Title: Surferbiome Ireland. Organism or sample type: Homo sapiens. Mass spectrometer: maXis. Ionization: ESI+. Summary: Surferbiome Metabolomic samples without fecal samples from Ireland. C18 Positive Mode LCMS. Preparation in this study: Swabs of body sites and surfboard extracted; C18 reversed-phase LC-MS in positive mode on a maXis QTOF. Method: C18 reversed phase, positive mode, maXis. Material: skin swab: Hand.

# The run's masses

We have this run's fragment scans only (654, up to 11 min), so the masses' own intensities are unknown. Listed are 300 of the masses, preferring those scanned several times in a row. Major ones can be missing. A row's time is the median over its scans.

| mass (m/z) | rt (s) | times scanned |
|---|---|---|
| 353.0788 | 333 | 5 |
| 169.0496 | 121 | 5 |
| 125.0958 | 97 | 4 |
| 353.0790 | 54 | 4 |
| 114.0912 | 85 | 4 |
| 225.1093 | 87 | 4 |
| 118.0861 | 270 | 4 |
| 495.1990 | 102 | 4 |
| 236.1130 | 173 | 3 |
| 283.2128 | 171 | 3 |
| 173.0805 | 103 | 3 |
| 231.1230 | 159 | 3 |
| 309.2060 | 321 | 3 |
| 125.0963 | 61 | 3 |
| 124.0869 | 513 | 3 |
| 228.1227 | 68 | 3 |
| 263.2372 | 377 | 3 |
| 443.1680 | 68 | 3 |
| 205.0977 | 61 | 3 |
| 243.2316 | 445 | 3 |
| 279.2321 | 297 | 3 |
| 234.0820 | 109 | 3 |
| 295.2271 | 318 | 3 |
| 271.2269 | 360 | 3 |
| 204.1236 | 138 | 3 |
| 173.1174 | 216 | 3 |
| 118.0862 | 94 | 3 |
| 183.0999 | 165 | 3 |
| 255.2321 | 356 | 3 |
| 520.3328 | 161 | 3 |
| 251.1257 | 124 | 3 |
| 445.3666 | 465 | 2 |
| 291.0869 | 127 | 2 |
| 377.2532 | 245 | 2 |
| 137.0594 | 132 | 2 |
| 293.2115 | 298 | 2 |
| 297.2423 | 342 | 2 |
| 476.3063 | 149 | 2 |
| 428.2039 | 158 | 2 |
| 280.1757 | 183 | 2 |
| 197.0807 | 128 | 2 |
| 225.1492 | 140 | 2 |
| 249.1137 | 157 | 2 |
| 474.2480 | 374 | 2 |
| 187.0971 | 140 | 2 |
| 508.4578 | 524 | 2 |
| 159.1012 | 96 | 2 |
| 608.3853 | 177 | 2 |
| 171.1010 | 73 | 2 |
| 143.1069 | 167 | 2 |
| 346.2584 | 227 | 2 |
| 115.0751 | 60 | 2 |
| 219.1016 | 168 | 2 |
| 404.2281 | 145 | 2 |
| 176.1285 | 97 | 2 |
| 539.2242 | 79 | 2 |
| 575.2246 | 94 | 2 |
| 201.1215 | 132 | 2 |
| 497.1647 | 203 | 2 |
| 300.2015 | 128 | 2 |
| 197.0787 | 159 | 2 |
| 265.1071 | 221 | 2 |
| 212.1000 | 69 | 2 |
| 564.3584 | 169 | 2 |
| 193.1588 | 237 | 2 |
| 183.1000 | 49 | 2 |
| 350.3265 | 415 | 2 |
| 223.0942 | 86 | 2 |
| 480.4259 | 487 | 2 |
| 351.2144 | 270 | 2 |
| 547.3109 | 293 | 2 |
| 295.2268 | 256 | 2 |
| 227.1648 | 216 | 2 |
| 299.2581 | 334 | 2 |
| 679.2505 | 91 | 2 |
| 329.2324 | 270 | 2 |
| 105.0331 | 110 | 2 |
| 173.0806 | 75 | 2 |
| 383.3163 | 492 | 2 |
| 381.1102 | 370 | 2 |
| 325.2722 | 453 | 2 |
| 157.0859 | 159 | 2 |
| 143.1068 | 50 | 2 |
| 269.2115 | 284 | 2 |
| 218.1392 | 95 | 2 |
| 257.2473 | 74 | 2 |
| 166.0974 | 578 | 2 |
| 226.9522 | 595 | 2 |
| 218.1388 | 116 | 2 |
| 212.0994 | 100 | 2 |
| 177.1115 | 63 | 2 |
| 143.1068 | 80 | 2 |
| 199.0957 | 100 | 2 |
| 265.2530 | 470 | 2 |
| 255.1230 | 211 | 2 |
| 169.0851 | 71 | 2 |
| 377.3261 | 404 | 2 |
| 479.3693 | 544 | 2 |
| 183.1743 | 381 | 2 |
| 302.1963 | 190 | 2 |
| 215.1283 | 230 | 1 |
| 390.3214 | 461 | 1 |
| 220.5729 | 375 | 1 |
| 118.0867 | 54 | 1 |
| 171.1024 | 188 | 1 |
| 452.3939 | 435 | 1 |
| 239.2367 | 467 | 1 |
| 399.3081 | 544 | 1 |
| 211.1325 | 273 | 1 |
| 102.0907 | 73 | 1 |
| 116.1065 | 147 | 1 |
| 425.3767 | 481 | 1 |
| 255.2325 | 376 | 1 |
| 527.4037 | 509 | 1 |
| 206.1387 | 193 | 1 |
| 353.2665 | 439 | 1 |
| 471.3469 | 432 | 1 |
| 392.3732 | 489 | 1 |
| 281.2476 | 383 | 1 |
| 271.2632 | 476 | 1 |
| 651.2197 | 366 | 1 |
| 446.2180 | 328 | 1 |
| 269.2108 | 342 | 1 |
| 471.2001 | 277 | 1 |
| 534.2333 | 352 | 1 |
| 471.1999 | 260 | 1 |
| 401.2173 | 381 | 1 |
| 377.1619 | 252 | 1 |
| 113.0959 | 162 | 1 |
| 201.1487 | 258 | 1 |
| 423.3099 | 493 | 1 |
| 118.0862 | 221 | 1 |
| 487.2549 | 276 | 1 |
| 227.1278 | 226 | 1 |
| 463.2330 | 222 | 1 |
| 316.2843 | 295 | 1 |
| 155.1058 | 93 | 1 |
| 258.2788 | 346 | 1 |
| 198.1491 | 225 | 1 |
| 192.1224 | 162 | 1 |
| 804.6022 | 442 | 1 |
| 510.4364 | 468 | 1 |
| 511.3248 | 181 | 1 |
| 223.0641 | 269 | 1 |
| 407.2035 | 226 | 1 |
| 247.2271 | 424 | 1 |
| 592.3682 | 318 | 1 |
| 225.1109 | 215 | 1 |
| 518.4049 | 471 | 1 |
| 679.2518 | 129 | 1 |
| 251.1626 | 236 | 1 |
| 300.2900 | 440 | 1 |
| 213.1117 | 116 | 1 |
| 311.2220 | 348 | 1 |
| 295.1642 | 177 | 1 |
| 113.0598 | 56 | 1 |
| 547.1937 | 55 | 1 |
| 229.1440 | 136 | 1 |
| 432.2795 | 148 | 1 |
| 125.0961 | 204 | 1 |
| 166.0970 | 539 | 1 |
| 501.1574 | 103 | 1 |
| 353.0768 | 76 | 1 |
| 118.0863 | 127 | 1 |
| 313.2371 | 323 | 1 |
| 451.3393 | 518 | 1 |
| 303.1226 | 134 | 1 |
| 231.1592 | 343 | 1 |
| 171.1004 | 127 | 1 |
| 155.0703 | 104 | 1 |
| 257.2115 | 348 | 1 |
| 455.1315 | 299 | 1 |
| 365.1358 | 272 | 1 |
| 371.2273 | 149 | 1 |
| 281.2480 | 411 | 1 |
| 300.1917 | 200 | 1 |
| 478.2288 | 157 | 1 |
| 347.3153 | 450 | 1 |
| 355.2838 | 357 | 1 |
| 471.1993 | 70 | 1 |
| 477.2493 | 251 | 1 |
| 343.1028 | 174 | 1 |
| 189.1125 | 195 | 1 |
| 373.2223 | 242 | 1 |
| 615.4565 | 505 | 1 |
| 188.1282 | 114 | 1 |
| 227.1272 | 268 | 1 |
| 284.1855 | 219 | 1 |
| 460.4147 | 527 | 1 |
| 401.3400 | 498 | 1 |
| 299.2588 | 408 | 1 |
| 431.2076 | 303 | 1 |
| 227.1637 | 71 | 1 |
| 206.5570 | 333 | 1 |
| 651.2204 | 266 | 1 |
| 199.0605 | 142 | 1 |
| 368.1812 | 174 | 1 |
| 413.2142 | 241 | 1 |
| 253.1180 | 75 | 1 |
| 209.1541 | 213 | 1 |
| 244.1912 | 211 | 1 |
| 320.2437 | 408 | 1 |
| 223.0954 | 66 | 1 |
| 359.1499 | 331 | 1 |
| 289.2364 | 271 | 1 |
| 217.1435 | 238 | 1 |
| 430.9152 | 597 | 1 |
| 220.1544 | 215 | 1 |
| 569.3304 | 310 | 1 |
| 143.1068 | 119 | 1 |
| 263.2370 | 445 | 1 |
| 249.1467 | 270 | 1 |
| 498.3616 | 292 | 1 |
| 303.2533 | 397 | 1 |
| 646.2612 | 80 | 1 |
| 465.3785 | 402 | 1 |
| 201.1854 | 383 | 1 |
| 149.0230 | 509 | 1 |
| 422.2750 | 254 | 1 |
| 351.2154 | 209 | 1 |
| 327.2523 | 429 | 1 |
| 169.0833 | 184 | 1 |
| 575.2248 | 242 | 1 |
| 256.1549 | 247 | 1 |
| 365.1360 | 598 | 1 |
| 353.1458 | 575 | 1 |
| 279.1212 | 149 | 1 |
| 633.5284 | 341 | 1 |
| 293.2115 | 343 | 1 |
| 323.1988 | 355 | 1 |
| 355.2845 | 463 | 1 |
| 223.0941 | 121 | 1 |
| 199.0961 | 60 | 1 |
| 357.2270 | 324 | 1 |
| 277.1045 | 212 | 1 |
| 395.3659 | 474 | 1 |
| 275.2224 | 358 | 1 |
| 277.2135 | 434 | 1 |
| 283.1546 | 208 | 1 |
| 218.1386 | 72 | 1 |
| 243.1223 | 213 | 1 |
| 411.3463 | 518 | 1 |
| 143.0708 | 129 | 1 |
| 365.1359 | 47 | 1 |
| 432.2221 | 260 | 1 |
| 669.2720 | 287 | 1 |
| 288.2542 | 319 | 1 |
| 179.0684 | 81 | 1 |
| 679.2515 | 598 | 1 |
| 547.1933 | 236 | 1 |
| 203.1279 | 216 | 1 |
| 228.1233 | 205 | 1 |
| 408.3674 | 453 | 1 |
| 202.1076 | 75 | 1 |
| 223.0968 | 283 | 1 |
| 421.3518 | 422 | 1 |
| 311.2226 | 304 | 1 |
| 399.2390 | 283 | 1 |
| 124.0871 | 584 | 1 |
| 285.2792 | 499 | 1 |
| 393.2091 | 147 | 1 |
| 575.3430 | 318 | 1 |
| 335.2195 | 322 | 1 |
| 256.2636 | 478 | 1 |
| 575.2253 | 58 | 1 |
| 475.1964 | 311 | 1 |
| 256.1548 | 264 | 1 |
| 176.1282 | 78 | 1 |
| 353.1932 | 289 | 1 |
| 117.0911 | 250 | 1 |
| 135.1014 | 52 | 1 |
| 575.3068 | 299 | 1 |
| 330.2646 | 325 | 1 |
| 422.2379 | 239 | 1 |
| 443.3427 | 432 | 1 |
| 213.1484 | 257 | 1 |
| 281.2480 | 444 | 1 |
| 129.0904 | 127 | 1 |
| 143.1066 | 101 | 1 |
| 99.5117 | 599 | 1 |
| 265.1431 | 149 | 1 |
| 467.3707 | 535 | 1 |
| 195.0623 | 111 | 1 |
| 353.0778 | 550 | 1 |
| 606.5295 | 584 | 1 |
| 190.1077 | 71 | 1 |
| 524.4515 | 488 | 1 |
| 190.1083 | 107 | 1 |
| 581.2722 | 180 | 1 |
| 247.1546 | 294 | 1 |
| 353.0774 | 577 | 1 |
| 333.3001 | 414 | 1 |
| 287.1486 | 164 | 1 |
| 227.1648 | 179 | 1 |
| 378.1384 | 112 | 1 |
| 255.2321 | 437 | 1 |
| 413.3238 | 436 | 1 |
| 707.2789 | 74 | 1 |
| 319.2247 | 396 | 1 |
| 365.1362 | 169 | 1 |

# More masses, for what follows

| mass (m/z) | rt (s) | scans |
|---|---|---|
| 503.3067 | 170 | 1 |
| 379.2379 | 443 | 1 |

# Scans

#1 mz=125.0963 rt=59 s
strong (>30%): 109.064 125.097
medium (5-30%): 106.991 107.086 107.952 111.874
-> Likely formula C8H12O ([M+H]+, ion C8H13O+).

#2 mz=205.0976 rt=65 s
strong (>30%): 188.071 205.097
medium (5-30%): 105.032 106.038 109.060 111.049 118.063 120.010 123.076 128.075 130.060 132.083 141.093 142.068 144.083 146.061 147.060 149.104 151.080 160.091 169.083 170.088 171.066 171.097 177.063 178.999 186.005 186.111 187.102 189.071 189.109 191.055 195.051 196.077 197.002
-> Likely formula C11H12N2O2 ([M+H]+, ion C11H13N2O2+). Some main peaks are unassigned, so the spectrum may be mixed.

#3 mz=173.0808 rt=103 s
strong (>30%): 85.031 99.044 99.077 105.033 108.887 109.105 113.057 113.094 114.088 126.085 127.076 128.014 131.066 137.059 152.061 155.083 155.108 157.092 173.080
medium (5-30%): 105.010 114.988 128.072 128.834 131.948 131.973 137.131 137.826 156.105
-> Likely formula C8H12O4 ([M+H]+, ion C8H13O4+). Some main peaks are unassigned, so the spectrum may be mixed.

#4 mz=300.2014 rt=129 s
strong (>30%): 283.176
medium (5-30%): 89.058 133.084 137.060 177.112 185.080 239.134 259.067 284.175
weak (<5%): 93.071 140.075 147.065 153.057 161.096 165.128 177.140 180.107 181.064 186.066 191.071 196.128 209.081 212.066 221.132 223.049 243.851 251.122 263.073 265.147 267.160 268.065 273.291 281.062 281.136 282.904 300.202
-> [M+NH4]+ of C12H26O7, probably Hexaethylene glycol, OCCOCCOCCOCCOCCOCCO. This scan alone may not settle the call.
Ranked candidates for C12H26O7 [M+NH4]+: 0.73 Hexaethylene glycol, OCCOCCOCCOCCOCCOCCO; 0.27 none of these
Annotated peaks: 137.060 C8H9O2+; 283.176 C12H27O7+ (loss of NH3); 300.202 C12H30NO7+ precursor

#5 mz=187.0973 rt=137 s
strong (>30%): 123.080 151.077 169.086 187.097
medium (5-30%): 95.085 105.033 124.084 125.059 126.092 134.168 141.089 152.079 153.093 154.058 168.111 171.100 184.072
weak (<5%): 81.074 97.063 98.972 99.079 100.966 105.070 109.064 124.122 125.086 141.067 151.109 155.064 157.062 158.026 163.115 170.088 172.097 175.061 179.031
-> Likely formula C9H14O4 ([M+H]+, ion C9H15O4+).
Annotated peaks: 95.085 C7H11+ (loss of C2H4O4); 99.079 C6H11O+ (loss of C3H4O3); 105.033 C7H5O+; 105.070 C8H9+; 109.064 C7H9O+ (loss of C2H6O3); 123.080 C8H11O+ (loss of CH2O2 + H2O); 125.059 C7H9O2+ (loss of C2H6O2); 169.086 C9H13O3+ (loss of H2O); 187.097 C9H15O4+ precursor

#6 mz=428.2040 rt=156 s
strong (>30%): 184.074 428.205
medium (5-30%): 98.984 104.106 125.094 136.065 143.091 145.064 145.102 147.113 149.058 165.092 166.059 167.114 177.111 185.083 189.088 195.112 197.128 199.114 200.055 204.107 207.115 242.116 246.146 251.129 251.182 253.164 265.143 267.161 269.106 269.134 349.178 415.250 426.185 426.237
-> Likely the lipid LPC 9:1;O2 (C17H34NO9P, [M+H]+). This scan alone may not settle the call.
Annotated peaks: 98.984 H4O4P+; 145.064 C10H9O+; 184.074 C5H15NO4P+; 185.083 C12H11NO+•; 200.055 C8H10NO5+; 207.115 C9H20O3P+; 242.116 C8H21NO5P+; 251.129 C14H19O4+; 253.164 C11H25O6+; 265.143 C15H21O4+; 349.178 C16H30O6P+ (loss of CH5NO3); 428.205 C17H35NO9P+ precursor

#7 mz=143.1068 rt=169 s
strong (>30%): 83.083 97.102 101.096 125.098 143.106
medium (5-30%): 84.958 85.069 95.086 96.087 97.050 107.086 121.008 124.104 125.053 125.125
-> Likely formula C8H14O2 ([M+H]+, ion C8H15O2+).

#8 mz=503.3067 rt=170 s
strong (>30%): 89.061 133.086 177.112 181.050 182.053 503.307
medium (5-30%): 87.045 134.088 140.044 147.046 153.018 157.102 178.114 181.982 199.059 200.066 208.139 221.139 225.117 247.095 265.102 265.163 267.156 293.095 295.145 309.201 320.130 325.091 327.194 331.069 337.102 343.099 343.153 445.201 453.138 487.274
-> [M+H]+ of C22H46O12, probably undecaethylene glycol, OCCOCCOCCOCCOCCOCCOCCOCCOCCOCCOCCO.

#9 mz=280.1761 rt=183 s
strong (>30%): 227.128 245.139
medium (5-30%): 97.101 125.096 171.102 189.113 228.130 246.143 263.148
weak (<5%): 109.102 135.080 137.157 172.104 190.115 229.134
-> Likely formula C12H22O6 ([M+NH4]+, ion C12H26NO6+).
Annotated peaks: 97.101 C7H13+; 125.096 C8H13O+; 171.102 C9H15O3+; 189.113 C9H17O4+ (loss of C3H9NO2); 227.128 C12H19O4+ (loss of 2 H2O + NH3); 245.139 C12H21O5+ (loss of H2O + NH3); 263.148 C12H23O6+ (loss of NH3)

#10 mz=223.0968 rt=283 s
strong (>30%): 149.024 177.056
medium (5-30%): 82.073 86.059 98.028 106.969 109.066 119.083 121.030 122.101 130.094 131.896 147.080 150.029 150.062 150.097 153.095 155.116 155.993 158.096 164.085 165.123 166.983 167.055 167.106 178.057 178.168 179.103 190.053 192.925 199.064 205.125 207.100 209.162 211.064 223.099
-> Tentatively Diethyl phthalate, CCOC(=O)c1ccccc1C(=O)OCC (C12H14O4, [M+H]+).

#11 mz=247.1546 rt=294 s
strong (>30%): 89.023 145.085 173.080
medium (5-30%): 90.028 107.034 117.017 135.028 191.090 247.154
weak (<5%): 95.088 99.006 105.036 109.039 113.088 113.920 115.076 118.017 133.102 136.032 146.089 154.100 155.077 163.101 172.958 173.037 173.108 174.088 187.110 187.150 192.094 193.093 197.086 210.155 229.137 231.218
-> [M+H]+ of C12H22O5, probably dibutyl (s)-malate, CCCCOC(=O)CC(O)C(=O)OCCCC.
Ranked candidates for C12H22O5 [M+H]+: 0.73 dibutyl (s)-malate, CCCCOC(=O)CC(O)C(=O)OCCCC; 0.27 none of these
Annotated peaks: 89.023 C3H5O3+; 107.034 C3H7O4+; 117.017 C4H5O4+; 145.085 C7H13O3+; 173.080 C8H13O4+ (loss of C4H10O); 247.154 C12H23O5+ precursor

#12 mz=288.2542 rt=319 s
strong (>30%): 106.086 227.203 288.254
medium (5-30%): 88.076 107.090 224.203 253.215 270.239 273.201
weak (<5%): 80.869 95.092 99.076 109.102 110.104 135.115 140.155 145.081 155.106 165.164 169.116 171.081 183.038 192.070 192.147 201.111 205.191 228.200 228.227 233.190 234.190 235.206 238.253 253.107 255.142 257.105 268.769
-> [M+H]+ of C16H33NO3; a weak lead is Lauryl diethanolamide, CCCCCCCCCCCC(=O)N(CCO)CCO or something close to it. This scan alone may not settle the call.
Annotated peaks: 88.076 C4H10NO+; 106.086 C4H12NO2+; 109.102 C8H13+; 253.215 C16H29O2+ (loss of H2O + NH3); 288.254 C16H34NO3+ precursor

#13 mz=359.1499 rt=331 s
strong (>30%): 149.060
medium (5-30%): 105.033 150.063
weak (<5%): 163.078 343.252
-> [M+H]+ of C20H22O6, probably Triethylene glycol dibenzoate, O=C(OCCOCCOCCOC(=O)c1ccccc1)c1ccccc1. This scan alone may not settle the call.
Ranked candidates for C20H22O6 [M+H]+: 0.74 Triethylene glycol dibenzoate, O=C(OCCOCCOCCOC(=O)c1ccccc1)c1ccccc1; 0.26 none of these
Annotated peaks: 105.033 C7H5O+ benzoyl; 149.060 C9H9O2+ (*CCOC(=O)c1ccccc1)

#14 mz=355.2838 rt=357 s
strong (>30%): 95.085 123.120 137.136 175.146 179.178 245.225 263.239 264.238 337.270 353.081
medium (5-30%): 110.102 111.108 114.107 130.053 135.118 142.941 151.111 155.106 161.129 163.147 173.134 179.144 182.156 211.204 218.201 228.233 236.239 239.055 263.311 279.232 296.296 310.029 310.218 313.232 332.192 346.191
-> Likely the lipid MG 18:2 (C21H38O4, [M+H]+).

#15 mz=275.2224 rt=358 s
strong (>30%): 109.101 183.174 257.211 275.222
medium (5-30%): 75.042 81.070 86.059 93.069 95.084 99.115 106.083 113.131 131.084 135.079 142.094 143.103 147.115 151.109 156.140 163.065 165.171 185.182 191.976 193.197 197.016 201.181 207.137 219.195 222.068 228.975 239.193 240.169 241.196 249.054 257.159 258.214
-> A weak lead: MG 12:0, C15H30O4, [M+H]+. Some main peaks are unassigned, so the spectrum may be mixed.

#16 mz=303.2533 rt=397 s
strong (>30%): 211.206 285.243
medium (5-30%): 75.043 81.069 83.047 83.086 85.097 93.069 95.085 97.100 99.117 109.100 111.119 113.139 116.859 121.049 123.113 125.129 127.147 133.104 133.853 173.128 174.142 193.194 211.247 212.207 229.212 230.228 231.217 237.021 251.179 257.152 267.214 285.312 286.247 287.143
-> A weak lead: MG 14:0, C17H34O4, [M+H]+. This scan alone may not settle the call.
Annotated peaks: 81.069 C6H9+; 83.086 C6H11+; 93.069 C7H9+; 95.085 C7H11+; 97.100 C7H13+; 99.117 C7H15+; 121.049 C4H9O4+; 127.147 C9H19+; 193.194 C14H25+; 211.206 C14H27O+ (loss of C3H8O3); 285.243 C17H33O3+ (loss of H2O)

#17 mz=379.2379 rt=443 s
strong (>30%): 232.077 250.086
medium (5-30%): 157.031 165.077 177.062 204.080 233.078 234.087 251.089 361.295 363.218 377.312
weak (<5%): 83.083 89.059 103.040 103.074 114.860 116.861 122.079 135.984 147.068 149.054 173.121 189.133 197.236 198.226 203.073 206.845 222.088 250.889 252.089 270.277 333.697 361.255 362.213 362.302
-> Tentatively Octocrylene, CCCCC(CC)COC(=O)C(C#N)=C(c1ccccc1)c1ccccc1 (C24H27NO2, [M+NH4]+). This scan alone may not settle the call.
Ranked candidates for C24H27NO2 [M+NH4]+: 0.52 Octocrylene, CCCCC(CC)COC(=O)C(C#N)=C(c1ccccc1)c1ccccc1; 0.48 none of these
Annotated peaks: 103.074 C5H11O2+; 204.080 C15H10N+; 250.086 C16H12NO2+

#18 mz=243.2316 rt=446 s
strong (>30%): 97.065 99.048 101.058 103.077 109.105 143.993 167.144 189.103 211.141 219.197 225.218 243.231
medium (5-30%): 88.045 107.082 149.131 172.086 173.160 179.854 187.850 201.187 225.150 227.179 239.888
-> Likely formula C15H30O2 ([M+H]+, ion C15H31O2+).

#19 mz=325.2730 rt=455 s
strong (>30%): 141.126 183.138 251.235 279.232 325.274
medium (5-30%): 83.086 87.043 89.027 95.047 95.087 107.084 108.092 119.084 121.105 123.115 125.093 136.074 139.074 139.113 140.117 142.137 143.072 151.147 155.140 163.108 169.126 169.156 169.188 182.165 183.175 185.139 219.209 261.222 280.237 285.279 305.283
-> A weak lead: FA 18:2;O ethyl ester, C20H36O3, [M+H]+. This scan alone may not settle the call.
Annotated peaks: 83.086 C6H11+; 139.074 C8H11O2+; 139.113 C9H15O+; 183.138 C11H19O2+; 183.175 C12H23O+; 251.235 C17H31O+ (loss of C3H6O2); 261.222 C18H29O+; 279.232 C18H31O2+ (loss of C2H6O); 325.274 C20H37O3+ precursor

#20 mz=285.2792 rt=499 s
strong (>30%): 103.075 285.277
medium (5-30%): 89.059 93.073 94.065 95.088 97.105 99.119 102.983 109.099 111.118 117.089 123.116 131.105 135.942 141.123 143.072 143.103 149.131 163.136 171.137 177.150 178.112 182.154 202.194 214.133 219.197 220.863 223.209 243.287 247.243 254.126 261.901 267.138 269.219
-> [M+H]+ of C18H36O2; a weak lead is Methyl heptadecanoate, CCCCCCCCCCCCCCCCC(=O)OC or something close to it. Some main peaks are unassigned, so the spectrum may be mixed.

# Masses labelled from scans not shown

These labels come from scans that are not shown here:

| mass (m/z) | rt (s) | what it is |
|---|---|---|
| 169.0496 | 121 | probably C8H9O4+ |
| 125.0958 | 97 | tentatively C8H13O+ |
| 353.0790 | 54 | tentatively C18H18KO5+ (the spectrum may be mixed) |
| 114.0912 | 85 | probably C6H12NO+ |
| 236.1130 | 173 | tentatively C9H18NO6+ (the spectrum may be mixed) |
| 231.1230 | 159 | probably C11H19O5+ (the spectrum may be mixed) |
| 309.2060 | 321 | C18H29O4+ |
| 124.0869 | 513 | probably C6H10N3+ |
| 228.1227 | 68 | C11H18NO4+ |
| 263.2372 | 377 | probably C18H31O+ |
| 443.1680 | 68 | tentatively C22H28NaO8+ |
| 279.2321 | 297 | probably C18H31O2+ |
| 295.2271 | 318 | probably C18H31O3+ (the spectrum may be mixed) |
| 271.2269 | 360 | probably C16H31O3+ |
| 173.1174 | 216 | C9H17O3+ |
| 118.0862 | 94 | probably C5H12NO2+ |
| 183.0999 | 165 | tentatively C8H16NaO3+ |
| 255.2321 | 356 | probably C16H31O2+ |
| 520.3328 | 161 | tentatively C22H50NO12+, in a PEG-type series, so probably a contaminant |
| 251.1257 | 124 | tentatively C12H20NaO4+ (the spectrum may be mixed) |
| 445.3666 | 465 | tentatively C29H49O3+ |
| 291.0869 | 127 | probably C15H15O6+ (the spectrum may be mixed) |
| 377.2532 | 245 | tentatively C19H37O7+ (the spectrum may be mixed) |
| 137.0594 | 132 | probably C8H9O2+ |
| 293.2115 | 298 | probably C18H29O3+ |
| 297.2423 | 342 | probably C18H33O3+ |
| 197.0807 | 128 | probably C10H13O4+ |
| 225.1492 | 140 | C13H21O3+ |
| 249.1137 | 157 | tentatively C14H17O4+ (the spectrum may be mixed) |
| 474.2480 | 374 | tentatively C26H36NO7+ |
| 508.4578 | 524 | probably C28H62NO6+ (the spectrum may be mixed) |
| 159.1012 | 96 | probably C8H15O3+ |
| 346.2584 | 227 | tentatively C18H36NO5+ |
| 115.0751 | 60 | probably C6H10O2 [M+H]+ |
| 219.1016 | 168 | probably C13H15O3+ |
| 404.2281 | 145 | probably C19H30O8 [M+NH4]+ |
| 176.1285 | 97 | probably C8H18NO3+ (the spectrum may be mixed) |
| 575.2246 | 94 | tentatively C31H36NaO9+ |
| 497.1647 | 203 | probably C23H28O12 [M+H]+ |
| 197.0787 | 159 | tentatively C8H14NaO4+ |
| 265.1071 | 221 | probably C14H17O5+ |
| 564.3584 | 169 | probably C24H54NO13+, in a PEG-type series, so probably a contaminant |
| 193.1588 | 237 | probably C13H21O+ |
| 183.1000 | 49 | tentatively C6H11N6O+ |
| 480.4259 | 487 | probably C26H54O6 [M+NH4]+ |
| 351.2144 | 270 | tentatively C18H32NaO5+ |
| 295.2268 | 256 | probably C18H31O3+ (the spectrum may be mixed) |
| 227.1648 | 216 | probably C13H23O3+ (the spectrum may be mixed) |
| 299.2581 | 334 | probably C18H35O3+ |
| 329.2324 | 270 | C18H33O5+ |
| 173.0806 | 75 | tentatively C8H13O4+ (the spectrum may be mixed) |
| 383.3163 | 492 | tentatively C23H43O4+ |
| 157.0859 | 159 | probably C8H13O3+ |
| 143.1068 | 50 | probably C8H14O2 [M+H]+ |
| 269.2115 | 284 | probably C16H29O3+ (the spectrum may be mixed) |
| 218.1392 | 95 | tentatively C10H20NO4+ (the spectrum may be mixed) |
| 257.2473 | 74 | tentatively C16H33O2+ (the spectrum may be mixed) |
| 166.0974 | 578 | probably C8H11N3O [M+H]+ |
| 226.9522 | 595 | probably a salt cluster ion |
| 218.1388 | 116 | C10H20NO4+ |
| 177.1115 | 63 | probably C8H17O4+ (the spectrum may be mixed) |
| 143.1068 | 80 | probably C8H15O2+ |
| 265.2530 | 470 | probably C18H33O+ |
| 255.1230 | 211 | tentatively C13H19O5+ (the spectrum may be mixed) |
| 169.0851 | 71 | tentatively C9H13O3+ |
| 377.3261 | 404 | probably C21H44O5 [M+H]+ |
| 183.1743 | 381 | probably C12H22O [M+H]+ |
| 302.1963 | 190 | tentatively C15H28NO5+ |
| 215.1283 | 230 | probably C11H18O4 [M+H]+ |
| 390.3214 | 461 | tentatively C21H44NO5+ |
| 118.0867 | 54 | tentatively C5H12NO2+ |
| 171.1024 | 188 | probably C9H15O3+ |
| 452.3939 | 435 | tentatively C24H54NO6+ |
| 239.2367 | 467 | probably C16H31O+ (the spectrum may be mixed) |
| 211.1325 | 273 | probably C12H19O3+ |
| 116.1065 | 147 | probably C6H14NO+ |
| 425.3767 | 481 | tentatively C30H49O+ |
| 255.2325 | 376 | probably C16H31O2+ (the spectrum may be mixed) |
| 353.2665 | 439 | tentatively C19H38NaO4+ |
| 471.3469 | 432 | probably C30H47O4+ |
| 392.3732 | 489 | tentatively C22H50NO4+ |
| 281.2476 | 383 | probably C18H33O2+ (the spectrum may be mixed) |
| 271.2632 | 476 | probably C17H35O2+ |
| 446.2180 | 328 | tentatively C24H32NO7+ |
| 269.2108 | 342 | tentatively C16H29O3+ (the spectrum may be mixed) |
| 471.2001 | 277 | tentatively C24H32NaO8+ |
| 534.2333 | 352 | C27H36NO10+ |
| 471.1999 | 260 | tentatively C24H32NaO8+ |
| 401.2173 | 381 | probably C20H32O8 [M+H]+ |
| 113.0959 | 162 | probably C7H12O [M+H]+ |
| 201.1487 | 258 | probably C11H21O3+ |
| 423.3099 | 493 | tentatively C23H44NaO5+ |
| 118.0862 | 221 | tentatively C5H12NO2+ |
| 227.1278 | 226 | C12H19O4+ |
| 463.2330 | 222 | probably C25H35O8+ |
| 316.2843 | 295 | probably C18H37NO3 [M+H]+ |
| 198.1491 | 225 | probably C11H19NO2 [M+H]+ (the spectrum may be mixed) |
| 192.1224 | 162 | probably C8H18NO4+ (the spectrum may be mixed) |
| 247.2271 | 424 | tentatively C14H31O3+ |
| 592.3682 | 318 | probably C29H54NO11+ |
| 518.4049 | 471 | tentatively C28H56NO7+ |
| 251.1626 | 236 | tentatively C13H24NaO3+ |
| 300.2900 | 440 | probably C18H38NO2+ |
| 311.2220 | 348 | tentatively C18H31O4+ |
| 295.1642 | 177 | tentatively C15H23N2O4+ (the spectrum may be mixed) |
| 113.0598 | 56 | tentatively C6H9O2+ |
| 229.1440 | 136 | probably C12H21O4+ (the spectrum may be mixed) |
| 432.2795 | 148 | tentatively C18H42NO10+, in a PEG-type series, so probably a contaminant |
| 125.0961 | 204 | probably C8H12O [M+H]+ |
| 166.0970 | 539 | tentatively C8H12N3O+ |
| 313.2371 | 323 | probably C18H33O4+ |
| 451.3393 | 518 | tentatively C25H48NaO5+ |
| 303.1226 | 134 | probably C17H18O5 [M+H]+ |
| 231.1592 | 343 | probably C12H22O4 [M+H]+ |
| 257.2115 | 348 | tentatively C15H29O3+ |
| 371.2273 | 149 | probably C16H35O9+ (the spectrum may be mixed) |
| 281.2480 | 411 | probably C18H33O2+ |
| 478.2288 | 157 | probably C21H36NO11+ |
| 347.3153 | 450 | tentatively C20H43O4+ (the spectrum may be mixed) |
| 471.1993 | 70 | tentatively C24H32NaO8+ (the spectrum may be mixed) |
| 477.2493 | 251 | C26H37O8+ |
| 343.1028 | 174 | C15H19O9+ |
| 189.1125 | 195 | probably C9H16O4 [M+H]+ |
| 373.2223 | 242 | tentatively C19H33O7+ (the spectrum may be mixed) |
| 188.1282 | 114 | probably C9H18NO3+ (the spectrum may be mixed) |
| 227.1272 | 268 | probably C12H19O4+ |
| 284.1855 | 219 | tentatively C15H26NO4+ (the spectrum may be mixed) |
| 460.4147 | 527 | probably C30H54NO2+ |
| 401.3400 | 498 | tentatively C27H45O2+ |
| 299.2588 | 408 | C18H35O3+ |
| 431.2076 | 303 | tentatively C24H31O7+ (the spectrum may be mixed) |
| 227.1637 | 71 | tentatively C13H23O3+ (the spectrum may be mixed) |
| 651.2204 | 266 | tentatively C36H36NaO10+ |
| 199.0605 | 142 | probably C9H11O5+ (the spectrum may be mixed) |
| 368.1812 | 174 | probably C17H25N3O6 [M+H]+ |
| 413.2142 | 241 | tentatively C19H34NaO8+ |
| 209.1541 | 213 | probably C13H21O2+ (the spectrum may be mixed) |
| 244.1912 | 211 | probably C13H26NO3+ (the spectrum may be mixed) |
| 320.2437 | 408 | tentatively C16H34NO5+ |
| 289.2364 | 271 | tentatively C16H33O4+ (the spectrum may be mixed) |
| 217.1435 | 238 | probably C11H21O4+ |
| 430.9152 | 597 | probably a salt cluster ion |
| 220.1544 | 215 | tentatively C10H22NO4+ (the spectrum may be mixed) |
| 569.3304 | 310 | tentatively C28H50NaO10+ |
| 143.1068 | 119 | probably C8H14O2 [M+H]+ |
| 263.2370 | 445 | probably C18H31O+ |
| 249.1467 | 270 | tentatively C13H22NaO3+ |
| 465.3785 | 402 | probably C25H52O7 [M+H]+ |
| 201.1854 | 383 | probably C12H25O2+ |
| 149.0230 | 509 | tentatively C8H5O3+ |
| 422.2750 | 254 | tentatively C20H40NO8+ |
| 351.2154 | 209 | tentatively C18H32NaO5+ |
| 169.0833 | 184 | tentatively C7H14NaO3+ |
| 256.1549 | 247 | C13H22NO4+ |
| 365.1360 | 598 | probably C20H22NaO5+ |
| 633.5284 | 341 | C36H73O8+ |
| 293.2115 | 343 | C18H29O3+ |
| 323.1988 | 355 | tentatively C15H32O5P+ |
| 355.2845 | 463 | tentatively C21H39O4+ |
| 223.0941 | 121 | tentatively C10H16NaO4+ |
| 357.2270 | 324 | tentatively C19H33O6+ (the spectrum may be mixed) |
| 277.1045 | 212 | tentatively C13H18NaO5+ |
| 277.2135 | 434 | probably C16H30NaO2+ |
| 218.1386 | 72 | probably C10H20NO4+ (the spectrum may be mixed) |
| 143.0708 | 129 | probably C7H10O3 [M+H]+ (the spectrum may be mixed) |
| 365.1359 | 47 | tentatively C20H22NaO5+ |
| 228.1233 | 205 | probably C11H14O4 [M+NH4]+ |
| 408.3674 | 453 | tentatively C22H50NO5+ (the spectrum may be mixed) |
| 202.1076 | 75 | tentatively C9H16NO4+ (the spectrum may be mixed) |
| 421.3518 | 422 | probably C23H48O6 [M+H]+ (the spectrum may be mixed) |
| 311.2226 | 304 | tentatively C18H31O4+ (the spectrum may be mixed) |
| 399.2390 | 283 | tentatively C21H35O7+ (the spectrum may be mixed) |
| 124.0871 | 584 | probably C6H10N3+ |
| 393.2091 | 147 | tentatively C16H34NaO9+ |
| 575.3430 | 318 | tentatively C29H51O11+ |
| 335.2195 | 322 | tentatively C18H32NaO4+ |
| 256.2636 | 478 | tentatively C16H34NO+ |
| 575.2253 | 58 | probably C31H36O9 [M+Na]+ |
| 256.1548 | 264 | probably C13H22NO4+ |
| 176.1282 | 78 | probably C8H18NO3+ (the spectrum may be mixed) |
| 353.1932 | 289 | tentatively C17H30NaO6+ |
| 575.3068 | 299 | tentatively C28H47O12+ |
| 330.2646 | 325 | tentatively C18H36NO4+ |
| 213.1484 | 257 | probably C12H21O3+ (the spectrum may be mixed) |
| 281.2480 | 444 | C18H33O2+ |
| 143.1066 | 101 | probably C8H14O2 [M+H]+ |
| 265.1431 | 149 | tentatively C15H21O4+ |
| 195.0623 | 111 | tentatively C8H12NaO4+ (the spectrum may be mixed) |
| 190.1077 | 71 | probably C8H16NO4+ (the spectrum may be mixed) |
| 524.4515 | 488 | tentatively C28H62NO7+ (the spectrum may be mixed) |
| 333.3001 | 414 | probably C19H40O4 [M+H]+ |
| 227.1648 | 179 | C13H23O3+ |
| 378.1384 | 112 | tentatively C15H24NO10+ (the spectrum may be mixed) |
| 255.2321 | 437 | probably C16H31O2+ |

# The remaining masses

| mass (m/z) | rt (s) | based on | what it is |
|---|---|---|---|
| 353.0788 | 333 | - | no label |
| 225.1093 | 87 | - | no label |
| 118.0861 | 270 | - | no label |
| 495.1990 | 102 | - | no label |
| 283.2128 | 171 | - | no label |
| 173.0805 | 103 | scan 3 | probably C8H12O4 [M+H]+ (the spectrum may be mixed) |
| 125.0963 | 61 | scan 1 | probably C8H12O [M+H]+ |
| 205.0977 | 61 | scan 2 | probably C11H12N2O2 [M+H]+ (the spectrum may be mixed) |
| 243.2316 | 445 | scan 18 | probably C15H30O2 [M+H]+ |
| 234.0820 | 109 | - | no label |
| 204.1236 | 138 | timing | probably [M+NH4]+ of the molecule that gives 187.0971 (C9H14O4) |
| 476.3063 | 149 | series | probably a PEG-type polymer or detergent, one of a series with steps of C2H4O |
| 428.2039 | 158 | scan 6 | likely LPC 9:1;O2, C17H34NO9P [M+H]+ |
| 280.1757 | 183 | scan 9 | probably C12H22O6 [M+NH4]+ |
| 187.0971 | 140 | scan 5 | probably C9H14O4 [M+H]+ |
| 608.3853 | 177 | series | probably a PEG-type polymer or detergent, one of a series with steps of C2H4O |
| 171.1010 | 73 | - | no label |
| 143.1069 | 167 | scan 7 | probably C8H14O2 [M+H]+ |
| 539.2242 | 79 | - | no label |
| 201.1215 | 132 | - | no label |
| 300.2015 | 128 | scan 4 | likely Hexaethylene glycol, C12H26O7 [M+NH4]+, usually a lab contaminant |
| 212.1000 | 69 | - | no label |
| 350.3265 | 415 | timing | probably [M+NH4]+ of the molecule that gives 333.3001 (C19H40O4) |
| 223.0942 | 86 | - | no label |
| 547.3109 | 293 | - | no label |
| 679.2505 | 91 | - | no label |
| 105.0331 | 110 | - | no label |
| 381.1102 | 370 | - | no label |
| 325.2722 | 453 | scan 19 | tentatively FA 18:2;O ethyl ester, C20H36O3 [M+H]+ |
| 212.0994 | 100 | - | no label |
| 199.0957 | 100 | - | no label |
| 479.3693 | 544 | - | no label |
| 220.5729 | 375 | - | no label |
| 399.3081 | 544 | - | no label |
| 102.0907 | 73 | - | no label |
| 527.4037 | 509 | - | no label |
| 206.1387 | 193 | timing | probably [M+NH4]+ of the molecule that gives 189.1125 (C9H16O4) |
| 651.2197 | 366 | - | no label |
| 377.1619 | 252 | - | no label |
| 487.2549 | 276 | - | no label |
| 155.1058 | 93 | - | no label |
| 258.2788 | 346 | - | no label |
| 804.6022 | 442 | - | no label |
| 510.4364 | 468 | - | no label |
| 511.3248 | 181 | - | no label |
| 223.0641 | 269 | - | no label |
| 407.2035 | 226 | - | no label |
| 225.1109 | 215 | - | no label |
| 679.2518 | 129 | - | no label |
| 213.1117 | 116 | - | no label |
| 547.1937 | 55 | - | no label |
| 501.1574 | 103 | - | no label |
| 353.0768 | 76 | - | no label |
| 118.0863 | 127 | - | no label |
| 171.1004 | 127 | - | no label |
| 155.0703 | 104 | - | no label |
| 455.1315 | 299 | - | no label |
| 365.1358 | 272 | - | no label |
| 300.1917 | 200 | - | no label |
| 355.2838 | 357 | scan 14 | likely MG 18:2, C21H38O4 [M+H]+ |
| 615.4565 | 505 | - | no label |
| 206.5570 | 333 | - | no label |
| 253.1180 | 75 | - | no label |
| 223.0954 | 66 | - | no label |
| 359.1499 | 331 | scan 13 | likely Triethylene glycol dibenzoate, C20H22O6 [M+H]+, usually a lab contaminant |
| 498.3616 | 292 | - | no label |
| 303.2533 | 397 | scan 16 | tentatively MG 14:0, C17H34O4 [M+H]+ |
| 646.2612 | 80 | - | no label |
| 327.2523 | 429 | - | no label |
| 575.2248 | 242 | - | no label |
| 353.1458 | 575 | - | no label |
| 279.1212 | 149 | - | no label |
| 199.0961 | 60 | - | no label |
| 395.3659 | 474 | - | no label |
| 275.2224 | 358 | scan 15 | tentatively MG 12:0, C15H30O4 [M+H]+ (the spectrum may be mixed) |
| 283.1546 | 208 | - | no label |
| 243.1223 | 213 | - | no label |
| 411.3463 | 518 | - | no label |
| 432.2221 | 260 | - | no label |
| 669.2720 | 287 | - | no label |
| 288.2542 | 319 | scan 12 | tentatively Lauryl diethanolamide or an isomer, C16H33NO3 [M+H]+, usually a lab contaminant |
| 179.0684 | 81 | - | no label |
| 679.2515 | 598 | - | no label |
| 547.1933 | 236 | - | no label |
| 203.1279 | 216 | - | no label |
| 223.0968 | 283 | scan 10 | tentatively Diethyl phthalate, C12H14O4 [M+H]+, usually a lab contaminant |
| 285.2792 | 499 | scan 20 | tentatively Methyl heptadecanoate or an isomer, C18H36O2 [M+H]+ (the spectrum may be mixed), often an added standard |
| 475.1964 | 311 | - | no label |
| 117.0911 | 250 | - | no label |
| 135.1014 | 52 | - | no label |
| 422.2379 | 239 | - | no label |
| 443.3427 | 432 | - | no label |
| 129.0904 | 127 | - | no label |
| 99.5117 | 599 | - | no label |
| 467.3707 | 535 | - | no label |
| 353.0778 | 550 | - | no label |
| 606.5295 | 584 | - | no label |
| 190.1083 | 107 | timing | probably [M+NH4]+ of the molecule that gives 173.0805 (C8H12O4) |
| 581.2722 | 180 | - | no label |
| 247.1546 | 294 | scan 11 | likely dibutyl (s)-malate, C12H22O5 [M+H]+, usually a lab contaminant |
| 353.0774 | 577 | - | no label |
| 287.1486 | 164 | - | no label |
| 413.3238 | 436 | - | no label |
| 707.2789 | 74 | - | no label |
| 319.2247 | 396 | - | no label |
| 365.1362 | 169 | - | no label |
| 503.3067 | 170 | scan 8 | likely undecaethylene glycol, C22H46O12 [M+H]+, usually a lab contaminant |
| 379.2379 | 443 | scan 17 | tentatively Octocrylene, C24H27NO2 [M+NH4]+, usually a lab contaminant |

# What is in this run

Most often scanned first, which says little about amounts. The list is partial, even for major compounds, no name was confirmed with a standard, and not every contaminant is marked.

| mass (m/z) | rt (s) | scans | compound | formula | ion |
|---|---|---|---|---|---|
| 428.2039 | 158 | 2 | likely LPC 9:1;O2 | C17H34NO9P | [M+H]+ |
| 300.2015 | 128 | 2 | likely Hexaethylene glycol, usually a lab contaminant | C12H26O7 | [M+NH4]+ |
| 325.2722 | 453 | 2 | tentatively FA 18:2;O ethyl ester | C20H36O3 | [M+H]+ |
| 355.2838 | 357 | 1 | likely MG 18:2 | C21H38O4 | [M+H]+ |
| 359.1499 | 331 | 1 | likely Triethylene glycol dibenzoate, usually a lab contaminant | C20H22O6 | [M+H]+ |
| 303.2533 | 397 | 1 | tentatively MG 14:0 | C17H34O4 | [M+H]+ |
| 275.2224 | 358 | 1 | tentatively MG 12:0 (the spectrum may be mixed) | C15H30O4 | [M+H]+ |
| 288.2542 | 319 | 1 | tentatively Lauryl diethanolamide or an isomer, usually a lab contaminant | C16H33NO3 | [M+H]+ |
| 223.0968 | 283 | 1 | tentatively Diethyl phthalate, usually a lab contaminant | C12H14O4 | [M+H]+ |
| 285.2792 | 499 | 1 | tentatively Methyl heptadecanoate or an isomer (the spectrum may be mixed), often an added standard | C18H36O2 | [M+H]+ |
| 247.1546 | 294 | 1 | likely dibutyl (s)-malate, usually a lab contaminant | C12H22O5 | [M+H]+ |
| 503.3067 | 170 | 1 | likely undecaethylene glycol, usually a lab contaminant | C22H46O12 | [M+H]+ |
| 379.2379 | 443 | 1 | tentatively Octocrylene, usually a lab contaminant | C24H27NO2 | [M+NH4]+ |